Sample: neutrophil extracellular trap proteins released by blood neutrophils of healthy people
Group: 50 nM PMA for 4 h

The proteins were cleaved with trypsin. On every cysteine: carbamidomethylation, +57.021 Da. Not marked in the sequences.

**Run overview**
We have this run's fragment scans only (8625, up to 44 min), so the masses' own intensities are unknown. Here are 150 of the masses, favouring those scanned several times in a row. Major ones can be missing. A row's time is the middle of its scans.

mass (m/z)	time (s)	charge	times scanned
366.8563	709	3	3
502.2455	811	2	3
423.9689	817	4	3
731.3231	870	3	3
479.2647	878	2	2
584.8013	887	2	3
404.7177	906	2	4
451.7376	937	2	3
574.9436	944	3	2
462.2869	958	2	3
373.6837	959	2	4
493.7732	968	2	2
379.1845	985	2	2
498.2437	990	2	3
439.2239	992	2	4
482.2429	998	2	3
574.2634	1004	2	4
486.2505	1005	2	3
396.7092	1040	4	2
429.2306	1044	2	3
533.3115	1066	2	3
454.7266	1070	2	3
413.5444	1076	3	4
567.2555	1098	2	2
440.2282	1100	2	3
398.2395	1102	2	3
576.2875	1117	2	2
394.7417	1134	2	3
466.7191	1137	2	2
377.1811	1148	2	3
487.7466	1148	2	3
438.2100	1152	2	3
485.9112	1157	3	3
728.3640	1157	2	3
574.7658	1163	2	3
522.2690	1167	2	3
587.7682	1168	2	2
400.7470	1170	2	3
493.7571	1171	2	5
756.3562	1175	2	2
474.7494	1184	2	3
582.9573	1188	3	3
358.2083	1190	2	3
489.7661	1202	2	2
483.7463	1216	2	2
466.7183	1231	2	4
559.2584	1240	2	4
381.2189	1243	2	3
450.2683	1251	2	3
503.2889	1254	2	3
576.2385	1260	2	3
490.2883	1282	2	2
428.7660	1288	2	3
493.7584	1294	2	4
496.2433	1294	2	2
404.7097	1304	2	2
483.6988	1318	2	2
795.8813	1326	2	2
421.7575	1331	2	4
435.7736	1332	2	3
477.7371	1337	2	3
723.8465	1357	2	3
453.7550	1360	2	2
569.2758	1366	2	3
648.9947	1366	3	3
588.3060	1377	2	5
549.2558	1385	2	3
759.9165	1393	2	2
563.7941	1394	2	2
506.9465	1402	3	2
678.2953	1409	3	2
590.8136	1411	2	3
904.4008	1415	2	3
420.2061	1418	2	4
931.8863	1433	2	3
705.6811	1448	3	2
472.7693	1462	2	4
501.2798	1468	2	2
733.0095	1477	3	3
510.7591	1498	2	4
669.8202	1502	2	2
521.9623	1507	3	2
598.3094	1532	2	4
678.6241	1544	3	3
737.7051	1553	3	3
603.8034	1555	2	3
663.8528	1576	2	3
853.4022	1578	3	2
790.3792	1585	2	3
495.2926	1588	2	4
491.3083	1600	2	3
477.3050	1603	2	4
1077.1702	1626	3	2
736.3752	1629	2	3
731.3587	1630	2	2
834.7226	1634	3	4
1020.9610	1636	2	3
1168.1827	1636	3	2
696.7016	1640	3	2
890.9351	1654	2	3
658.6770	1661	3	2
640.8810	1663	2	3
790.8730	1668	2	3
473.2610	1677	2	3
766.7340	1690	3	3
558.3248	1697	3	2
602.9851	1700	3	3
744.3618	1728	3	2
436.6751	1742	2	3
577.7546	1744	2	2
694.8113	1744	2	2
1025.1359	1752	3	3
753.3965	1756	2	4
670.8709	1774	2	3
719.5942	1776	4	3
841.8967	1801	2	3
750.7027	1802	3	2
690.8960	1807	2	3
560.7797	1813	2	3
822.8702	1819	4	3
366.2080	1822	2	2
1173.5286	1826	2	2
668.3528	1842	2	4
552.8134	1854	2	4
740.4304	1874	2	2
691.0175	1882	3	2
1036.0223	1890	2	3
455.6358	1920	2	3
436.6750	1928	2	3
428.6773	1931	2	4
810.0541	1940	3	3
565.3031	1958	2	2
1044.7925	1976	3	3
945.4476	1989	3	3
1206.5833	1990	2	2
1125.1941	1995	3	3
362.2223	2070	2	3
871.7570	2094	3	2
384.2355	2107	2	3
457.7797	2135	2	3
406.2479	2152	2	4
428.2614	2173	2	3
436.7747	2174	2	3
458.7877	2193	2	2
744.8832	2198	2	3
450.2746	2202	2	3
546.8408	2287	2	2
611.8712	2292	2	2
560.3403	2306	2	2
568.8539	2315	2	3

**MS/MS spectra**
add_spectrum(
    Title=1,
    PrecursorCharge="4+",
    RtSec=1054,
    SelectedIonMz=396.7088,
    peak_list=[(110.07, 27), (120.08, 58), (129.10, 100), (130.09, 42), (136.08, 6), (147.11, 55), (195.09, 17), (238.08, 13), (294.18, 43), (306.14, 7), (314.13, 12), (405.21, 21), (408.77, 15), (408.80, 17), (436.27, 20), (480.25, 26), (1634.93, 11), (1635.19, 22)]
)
Ions assigned:
110.07 H immonium
120.08 F immonium
129.10 y1-H2O
130.09 y1-NH3
147.11 y1
195.09 GH internal
294.18 y2
314.13 PDT internal
405.21 y3-H2O
436.27 b4
480.25 y4
Sequence: KLGHPDTLNQGEFK
Estimated confidence: fairly high
Source protein: Protein S100-A9 (S100A9, P06702)

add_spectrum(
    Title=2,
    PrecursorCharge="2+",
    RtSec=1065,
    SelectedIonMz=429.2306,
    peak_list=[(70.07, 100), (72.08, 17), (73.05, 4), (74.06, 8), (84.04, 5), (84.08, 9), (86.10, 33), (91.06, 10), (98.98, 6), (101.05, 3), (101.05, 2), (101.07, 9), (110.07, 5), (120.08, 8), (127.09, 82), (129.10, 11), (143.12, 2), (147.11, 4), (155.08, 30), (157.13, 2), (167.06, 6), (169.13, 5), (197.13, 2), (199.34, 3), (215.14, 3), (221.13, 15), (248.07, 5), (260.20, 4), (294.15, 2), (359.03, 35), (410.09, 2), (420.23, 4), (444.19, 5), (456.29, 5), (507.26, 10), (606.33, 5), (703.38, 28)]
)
Ions assigned:
70.07 P immonium
72.08 V immonium
84.08 K-NH3 immonium
86.10 L/I immonium
127.09 a2
129.10 y1-H2O
147.11 y1
155.08 b2
169.13 PV-CO internal
197.13 PV internal
248.07 SC internal
260.20 y2
420.23 y3
444.19 PVSC internal
507.26 y4
606.33 y5
703.38 y6
Sequence: GPPVSCIK
Estimated confidence: high
Source protein: Lactotransferrin (LTF, P02788)

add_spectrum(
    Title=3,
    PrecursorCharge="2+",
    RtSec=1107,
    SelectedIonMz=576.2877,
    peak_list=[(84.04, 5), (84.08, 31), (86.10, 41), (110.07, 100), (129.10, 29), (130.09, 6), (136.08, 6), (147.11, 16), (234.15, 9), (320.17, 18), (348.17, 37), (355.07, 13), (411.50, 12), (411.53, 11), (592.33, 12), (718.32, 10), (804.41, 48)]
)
Ions assigned:
84.04 a1
84.08 K-NH3 immonium
86.10 L/I immonium
110.07 H immonium
129.10 y1-H2O
130.09 y1-NH3
147.11 y1
234.15 y2
320.17 a3
348.17 b3
592.33 y6
718.32 b7
804.41 y8
Sequence: [-17.0265]-QVHPDTGISSK
Estimated confidence: high
Source protein: Histone H2B type 1-D (H2BC5, P58876) (or a close relative)

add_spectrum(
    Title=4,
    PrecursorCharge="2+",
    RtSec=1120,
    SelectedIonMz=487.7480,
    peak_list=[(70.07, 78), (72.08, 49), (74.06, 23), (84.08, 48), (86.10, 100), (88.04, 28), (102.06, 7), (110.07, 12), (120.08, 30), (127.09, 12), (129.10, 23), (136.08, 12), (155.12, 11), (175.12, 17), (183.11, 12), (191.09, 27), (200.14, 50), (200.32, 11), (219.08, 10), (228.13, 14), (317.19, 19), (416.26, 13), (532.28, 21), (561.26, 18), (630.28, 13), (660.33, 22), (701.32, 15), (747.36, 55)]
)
Ions assigned:
72.08 V immonium
86.10 L/I immonium
88.04 D immonium
102.06 E immonium
175.12 y1
200.14 a2
228.13 b2
317.19 y3
561.26 y5
660.33 y6
747.36 y7
Sequence: NLSVEDAAR
Estimated confidence: high
Source protein: Catalase (CAT, P04040)

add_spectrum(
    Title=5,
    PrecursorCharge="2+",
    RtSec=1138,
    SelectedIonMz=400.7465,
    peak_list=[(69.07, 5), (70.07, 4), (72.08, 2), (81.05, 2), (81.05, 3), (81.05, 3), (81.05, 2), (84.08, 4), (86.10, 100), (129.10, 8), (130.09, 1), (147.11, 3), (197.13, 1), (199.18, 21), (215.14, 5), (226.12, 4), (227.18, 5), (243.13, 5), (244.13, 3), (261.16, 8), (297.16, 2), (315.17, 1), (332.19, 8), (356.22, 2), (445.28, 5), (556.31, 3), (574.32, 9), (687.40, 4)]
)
Ions assigned:
84.08 K-NH3 immonium
86.10 L/I immonium
129.10 y1-H2O
130.09 y1-NH3
147.11 y1
199.18 a2
215.14 IE-CO internal
227.18 b2
243.13 IE internal
244.13 y2-NH3
261.16 y2
315.17 y3-NH3
332.19 y3
356.22 b3
445.28 y4
556.31 y5-H2O
574.32 y5
687.40 y6
Sequence: IIEIANK
Estimated confidence: high
Source protein: Myeloid cell nuclear differentiation antigen (MNDA, P41218)

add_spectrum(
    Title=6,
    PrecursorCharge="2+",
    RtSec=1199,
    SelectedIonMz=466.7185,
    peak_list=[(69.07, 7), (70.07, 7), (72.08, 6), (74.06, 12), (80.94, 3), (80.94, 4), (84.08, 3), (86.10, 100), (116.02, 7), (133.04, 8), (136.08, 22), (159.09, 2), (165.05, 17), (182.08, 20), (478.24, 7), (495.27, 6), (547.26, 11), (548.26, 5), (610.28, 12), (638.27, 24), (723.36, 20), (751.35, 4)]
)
Ions assigned:
74.06 T immonium
86.10 L/I immonium
133.04 C(cam) immonium
136.08 Y immonium
182.08 y1
478.24 b4
610.28 a5
638.27 b5
723.36 a6
751.35 b6
Sequence: RYGTCIY
Estimated confidence: fairly high
Source protein: Neutrophil defensin 3 (DEFA3, P59666) (or a close relative)

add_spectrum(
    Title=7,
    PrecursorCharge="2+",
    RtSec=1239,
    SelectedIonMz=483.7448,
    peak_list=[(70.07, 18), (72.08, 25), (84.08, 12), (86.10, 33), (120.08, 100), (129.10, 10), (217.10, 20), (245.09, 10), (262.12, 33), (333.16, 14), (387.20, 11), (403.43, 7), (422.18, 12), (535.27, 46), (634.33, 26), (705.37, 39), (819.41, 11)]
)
Ions assigned:
72.08 V immonium
86.10 L/I immonium
120.08 F immonium
245.09 b2-NH3
262.12 b2
333.16 b3
422.18 y3
535.27 y4
634.33 y5
705.37 y6
819.41 y7
Sequence: FNAVLCSR
Estimated confidence: high
Source protein: Annexin A11 (ANXA11, P50995)

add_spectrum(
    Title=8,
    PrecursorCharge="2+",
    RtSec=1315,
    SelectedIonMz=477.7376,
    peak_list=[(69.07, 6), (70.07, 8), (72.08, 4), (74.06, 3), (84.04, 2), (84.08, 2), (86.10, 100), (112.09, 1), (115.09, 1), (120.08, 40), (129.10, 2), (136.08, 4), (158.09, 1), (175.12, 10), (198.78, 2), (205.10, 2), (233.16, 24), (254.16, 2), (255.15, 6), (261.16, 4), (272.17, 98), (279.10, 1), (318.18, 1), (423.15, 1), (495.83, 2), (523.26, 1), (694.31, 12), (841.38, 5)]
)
Ions assigned:
70.07 P immonium
86.10 L/I immonium
112.09 R-NH3 immonium
120.08 F immonium
136.08 Y immonium
158.09 y1-NH3
175.12 y1
205.10 FG internal
233.16 a2
254.16 y2-H2O
255.15 y2-NH3
261.16 b2
272.17 y2
279.10 YD internal
318.18 b3
423.15 GSYD internal
694.31 y6
841.38 y7
Sequence: IFGSYDPR
Estimated confidence: high
Source protein: Cathepsin G (CTSG, P08311)

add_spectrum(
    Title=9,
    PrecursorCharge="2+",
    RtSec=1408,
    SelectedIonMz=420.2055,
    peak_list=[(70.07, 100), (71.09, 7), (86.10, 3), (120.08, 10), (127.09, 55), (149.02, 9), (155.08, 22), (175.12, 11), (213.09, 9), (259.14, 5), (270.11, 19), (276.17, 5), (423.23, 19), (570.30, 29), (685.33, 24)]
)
Ions assigned:
70.07 P immonium
120.08 F immonium
127.09 a2
155.08 b2
175.12 y1
213.09 PD internal
259.14 y2-NH3
270.11 b3
276.17 y2
423.23 y3
570.30 y4
685.33 y5
Sequence: GPDFFTR
Estimated confidence: high
Source protein: Azurocidin (AZU1, P20160)

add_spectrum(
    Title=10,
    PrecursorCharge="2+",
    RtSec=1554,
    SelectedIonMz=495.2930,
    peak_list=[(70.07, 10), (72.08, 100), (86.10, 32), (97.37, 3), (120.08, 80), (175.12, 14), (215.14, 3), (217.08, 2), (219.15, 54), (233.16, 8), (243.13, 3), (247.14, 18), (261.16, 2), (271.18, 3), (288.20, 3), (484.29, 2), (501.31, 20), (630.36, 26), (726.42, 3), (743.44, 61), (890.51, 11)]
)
Ions assigned:
72.08 V immonium
86.10 L/I immonium
120.08 F immonium
175.12 y1
215.14 LE-CO internal
219.15 a2
233.16 FL-CO internal
243.13 LE internal
247.14 b2
261.16 FL internal
271.18 y2-NH3
288.20 y2
484.29 y4-NH3
501.31 y4
630.36 y5
726.42 y6-NH3
743.44 y6
890.51 y7
Sequence: VFLENVIR
Estimated confidence: high
Source protein: Histone H4 (H4C1, P62805)

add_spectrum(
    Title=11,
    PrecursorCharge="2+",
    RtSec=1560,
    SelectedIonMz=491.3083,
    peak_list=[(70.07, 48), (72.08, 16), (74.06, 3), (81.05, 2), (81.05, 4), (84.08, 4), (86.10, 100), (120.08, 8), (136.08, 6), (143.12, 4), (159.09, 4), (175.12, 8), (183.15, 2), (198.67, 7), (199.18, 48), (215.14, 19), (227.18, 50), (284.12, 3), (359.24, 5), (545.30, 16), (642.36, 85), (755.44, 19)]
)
Ions assigned:
70.07 P immonium
86.10 L/I immonium
175.12 y1
199.18 a2
227.18 b2
545.30 y4
642.36 y5
755.44 y6
Sequence: LILPQLER
Estimated confidence: fairly high
Source protein: DNA ligase 4 (LIG4, P49917)

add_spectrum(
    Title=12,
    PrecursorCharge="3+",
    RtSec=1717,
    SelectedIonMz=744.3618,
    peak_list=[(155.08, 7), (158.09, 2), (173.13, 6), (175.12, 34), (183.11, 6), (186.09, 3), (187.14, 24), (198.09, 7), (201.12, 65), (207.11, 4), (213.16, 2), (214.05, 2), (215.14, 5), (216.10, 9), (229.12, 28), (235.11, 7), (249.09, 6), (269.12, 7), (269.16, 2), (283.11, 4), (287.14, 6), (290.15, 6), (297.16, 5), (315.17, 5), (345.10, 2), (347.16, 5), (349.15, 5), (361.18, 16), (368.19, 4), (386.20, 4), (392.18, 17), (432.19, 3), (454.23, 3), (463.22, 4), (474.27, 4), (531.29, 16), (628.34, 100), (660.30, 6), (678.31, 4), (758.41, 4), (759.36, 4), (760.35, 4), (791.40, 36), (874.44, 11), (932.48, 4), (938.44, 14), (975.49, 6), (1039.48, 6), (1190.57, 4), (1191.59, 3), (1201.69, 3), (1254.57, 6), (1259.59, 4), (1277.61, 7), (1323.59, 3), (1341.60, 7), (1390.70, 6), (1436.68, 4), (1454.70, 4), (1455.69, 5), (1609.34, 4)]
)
Ions assigned:
155.08 PG internal
158.09 y1-NH3
175.12 y1
186.09 AN internal
198.09 NT-H2O internal
201.12 a2
207.11 YA-CO internal
213.16 VL internal
216.10 NT internal
229.12 b2
235.11 YA internal
249.09 TM[+15.9949] internal
269.12 ANT-H2O internal
287.14 ANT internal
290.15 y2
297.16 NTV-H2O internal
315.17 NTV internal
349.15 YAN internal
361.18 y3
386.20 ANTV internal
392.18 b3
454.23 PGIAD internal
463.22 b4
474.27 y4
531.29 y5
628.34 y6
660.30 b6-H2O
678.31 b6
759.36 b7-H2O
760.35 b7-NH3
791.40 y7
874.44 y8-CH4SO
938.44 y8
975.49 y9-CH4SO
1039.48 y9
1190.57 y12-CH4SO
1254.57 y12
1277.61 y13-CH4SO
1323.59 y13-H2O
1341.60 y13
1390.70 y14-CH4SO
1436.68 y14-H2O
1454.70 y14
1455.69 y14 isotope
Sequence: DLYANTVLSGGTTM[+15.9949]YPGIADR
Estimated confidence: high
Source protein: Actin, cytoplasmic 2 (ACTG1, P63261) (or a close relative)

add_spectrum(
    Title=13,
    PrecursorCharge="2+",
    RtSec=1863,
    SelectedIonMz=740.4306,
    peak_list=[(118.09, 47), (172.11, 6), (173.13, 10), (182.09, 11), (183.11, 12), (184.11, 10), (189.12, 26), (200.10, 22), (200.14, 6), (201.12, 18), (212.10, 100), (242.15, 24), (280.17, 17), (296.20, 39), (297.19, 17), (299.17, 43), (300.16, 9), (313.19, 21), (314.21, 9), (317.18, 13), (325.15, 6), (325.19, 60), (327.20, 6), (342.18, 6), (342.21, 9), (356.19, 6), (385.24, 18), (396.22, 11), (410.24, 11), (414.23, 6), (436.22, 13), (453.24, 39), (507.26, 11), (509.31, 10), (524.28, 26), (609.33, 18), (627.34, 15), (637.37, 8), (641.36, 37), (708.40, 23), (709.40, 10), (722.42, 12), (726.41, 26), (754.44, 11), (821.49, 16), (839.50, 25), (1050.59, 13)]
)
Ions assigned:
118.09 y1
172.11 AQ-CO internal
173.13 a2
183.11 b2-H2O
184.11 PN-CO internal
189.12 y2
200.10 AQ internal
201.12 b2
212.10 PN internal
242.15 IQ internal
296.20 b3-H2O
299.17 y3-H2O
300.16 y3-NH3
313.19 IAQ internal
314.21 b3
317.18 y3
325.19 LPN internal
327.20 GGVL internal
342.18 QGGV internal
356.19 NIQ internal
385.24 b4
414.23 TIAQ internal
453.24 PNIQ internal
524.28 PNIQA internal
609.33 b7-H2O
627.34 b7
641.36 y6
708.40 b8-H2O
726.41 b8
754.44 y7
821.49 b9-H2O
839.50 b9
1050.59 b11
Sequence: VTIAQGGVLPNIQAV
Estimated confidence: high
Source protein: Histone H2AX (H2AX, P16104) (or a close relative)

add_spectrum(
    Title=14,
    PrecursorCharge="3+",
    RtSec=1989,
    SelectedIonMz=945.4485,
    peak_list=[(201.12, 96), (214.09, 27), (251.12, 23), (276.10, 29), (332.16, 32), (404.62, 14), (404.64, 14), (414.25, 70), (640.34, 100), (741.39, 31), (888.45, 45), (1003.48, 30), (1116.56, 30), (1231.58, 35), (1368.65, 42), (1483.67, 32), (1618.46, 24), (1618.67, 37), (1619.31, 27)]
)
Ions assigned:
201.12 b2
276.10 M[+15.9949]Q internal
332.16 b3
414.25 y4
640.34 y6
741.39 y7
888.45 y8
1003.48 y9
1116.56 y10
1231.58 y11
1368.65 y12
1483.67 y13
Sequence: SLMFM[+15.9949]QWGQLLDHDLDFTPEPAAR
Estimated confidence: fairly high
Source protein: Myeloperoxidase (MPO, P05164)

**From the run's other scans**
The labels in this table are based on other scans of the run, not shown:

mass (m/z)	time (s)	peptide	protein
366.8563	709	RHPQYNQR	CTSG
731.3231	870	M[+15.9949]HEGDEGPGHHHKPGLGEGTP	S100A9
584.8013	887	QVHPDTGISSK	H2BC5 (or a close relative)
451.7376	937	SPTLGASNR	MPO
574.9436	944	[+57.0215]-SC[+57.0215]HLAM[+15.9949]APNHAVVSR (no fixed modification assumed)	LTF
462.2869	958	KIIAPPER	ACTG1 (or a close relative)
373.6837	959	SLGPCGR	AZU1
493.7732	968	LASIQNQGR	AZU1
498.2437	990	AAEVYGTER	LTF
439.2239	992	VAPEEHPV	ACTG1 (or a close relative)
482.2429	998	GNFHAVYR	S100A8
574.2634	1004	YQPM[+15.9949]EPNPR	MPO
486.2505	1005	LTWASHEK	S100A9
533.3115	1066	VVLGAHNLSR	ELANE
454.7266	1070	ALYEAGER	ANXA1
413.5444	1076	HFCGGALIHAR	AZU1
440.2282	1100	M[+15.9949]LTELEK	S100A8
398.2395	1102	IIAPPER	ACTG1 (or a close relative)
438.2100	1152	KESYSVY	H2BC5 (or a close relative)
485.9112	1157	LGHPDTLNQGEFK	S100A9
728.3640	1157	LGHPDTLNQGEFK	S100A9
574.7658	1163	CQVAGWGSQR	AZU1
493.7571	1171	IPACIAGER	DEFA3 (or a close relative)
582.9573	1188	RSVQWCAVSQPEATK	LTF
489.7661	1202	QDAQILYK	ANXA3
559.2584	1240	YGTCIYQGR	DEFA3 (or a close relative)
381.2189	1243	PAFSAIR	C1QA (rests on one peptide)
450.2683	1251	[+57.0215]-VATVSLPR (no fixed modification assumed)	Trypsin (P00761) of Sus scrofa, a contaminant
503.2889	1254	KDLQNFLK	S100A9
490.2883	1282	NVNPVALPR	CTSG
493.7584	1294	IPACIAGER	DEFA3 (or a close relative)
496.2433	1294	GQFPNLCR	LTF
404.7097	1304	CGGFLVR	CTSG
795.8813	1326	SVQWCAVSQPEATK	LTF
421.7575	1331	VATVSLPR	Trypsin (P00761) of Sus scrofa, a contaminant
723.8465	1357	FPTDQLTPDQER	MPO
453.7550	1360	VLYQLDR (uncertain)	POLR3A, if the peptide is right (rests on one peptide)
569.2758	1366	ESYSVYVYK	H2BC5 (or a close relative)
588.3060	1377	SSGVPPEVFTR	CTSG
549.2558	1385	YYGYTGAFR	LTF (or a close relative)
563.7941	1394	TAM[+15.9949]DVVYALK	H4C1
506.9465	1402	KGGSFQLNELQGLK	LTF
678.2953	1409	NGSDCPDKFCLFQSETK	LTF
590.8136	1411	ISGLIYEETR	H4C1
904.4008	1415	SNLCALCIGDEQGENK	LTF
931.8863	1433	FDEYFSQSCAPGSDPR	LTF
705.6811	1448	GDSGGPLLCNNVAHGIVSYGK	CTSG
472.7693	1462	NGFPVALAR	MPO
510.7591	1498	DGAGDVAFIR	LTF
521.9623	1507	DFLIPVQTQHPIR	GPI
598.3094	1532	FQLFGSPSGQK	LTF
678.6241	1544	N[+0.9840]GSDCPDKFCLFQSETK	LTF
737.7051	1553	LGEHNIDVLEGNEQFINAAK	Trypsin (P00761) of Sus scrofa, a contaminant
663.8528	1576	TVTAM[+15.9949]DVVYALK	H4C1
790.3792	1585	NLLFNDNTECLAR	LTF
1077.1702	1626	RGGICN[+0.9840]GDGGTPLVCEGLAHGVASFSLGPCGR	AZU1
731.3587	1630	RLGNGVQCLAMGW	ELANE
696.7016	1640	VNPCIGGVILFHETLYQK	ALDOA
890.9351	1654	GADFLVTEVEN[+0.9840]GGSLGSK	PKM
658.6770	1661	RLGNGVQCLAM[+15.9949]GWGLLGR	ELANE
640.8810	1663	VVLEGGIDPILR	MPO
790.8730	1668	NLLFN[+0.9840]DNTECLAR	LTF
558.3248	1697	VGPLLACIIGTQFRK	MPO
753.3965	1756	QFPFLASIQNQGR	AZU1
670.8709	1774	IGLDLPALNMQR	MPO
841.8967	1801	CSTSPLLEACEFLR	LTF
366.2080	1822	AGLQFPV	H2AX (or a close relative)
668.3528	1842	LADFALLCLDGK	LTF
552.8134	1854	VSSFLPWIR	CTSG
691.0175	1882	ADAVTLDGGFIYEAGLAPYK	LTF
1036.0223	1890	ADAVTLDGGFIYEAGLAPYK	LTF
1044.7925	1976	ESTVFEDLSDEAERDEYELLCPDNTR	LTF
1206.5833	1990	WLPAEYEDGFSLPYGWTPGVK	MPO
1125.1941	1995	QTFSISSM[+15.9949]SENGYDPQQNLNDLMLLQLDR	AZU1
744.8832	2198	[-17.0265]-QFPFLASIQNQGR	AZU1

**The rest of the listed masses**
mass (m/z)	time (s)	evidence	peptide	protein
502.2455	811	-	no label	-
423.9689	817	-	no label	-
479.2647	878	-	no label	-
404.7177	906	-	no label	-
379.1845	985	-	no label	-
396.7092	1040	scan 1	KLGHPDTLNQGEFK	S100A9
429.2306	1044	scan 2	GPPVSCIK	LTF
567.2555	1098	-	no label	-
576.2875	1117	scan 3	[-17.0265]-QVHPDTGISSK	H2BC5 (or a close relative)
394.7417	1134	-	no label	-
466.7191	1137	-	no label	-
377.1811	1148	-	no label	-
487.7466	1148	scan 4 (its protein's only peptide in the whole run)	NLSVEDAAR	CAT (rests on one peptide)
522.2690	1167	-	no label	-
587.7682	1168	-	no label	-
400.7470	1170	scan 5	IIEIANK	MNDA
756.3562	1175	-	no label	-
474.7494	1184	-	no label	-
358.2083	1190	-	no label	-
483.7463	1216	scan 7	FNAVLCSR	ANXA11
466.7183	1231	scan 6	RYGTCIY	DEFA3 (or a close relative)
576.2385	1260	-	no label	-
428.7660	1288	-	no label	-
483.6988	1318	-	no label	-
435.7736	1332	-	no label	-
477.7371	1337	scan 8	IFGSYDPR	CTSG
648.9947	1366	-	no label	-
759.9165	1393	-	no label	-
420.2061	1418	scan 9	GPDFFTR	AZU1
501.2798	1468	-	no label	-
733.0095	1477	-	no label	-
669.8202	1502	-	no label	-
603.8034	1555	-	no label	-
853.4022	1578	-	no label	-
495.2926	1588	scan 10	VFLENVIR	H4C1
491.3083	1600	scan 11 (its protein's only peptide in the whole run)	LILPQLER	LIG4 (rests on one peptide)
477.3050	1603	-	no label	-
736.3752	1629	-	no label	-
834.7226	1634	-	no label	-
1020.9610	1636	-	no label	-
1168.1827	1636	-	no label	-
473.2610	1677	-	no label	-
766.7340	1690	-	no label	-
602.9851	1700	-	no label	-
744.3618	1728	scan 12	DLYANTVLSGGTTM[+15.9949]YPGIADR	ACTG1 (or a close relative)
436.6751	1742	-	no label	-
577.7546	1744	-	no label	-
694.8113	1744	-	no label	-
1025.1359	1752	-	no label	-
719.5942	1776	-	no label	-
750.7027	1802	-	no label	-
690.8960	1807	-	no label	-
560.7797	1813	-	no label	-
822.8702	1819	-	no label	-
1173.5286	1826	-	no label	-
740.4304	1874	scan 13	VTIAQGGVLPNIQAV	H2AX (or a close relative)
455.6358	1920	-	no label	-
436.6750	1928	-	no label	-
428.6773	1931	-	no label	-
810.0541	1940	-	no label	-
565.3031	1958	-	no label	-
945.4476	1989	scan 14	SLMFM[+15.9949]QWGQLLDHDLDFTPEPAAR	MPO
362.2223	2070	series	likely an ethoxylated polymer, in a series 44.026 Da apart in neutral mass	-
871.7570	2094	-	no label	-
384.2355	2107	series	likely an ethoxylated polymer, in a series 44.026 Da apart in neutral mass	-
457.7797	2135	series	likely an ethoxylated polymer, in a series 44.026 Da apart in neutral mass	-
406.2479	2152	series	likely an ethoxylated polymer, in a series 44.026 Da apart in neutral mass	-
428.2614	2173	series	likely an ethoxylated polymer, in a series 44.026 Da apart in neutral mass	-
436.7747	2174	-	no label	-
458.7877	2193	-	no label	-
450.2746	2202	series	likely an ethoxylated polymer, in a series 44.026 Da apart in neutral mass	-
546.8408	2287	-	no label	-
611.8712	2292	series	likely an ethoxylated polymer, in a series 44.026 Da apart in neutral mass	-
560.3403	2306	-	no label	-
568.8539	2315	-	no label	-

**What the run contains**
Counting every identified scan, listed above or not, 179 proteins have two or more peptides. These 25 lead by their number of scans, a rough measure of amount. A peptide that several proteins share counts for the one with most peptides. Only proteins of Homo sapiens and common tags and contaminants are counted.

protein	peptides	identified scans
Lactotransferrin (LTF, P02788)	119	236
Myeloperoxidase (MPO, P05164)	88	162
Actin, cytoplasmic 2 (ACTG1, P63261)	79	130
Azurocidin (AZU1, P20160)	49	90
Myosin-9 (MYH9, P35579)	72	84
Cathepsin G (CTSG, P08311)	46	76
Complement C3 (C3, P01024)	59	66
Neutrophil elastase (ELANE, P08246)	40	65
Apolipoprotein B-100 (APOB, P04114)	63	63
Protein S100-A9 (S100A9, P06702)	22	48
Pyruvate kinase PKM (PKM, P14618)	40	45
Albumin (ALB, P02768)	31	42
Annexin A1 (ANXA1, P04083)	34	38
Gelsolin (GSN, P06396)	30	35
Ceruloplasmin (CP, P00450)	28	33
Filamin-A (FLNA, P21333)	31	32
Histone H2B type 1-D (H2BC5, P58876) (or a close relative)	15	30
Myeloid cell nuclear differentiation antigen (MNDA, P41218)	20	29
Histone H4 (H4C1, P62805)	16	28
Annexin A3 (ANXA3, P12429)	24	27
Alpha-actinin-1 (ACTN1, P12814)	23	27
Protein S100-A8 (S100A8, P05109)	15	27
Annexin A6 (ANXA6, P08133)	22	26
Plastin-2 (LCP1, P13796)	20	26
Neutrophil defensin 3 (DEFA3, P59666) (or a close relative)	7	25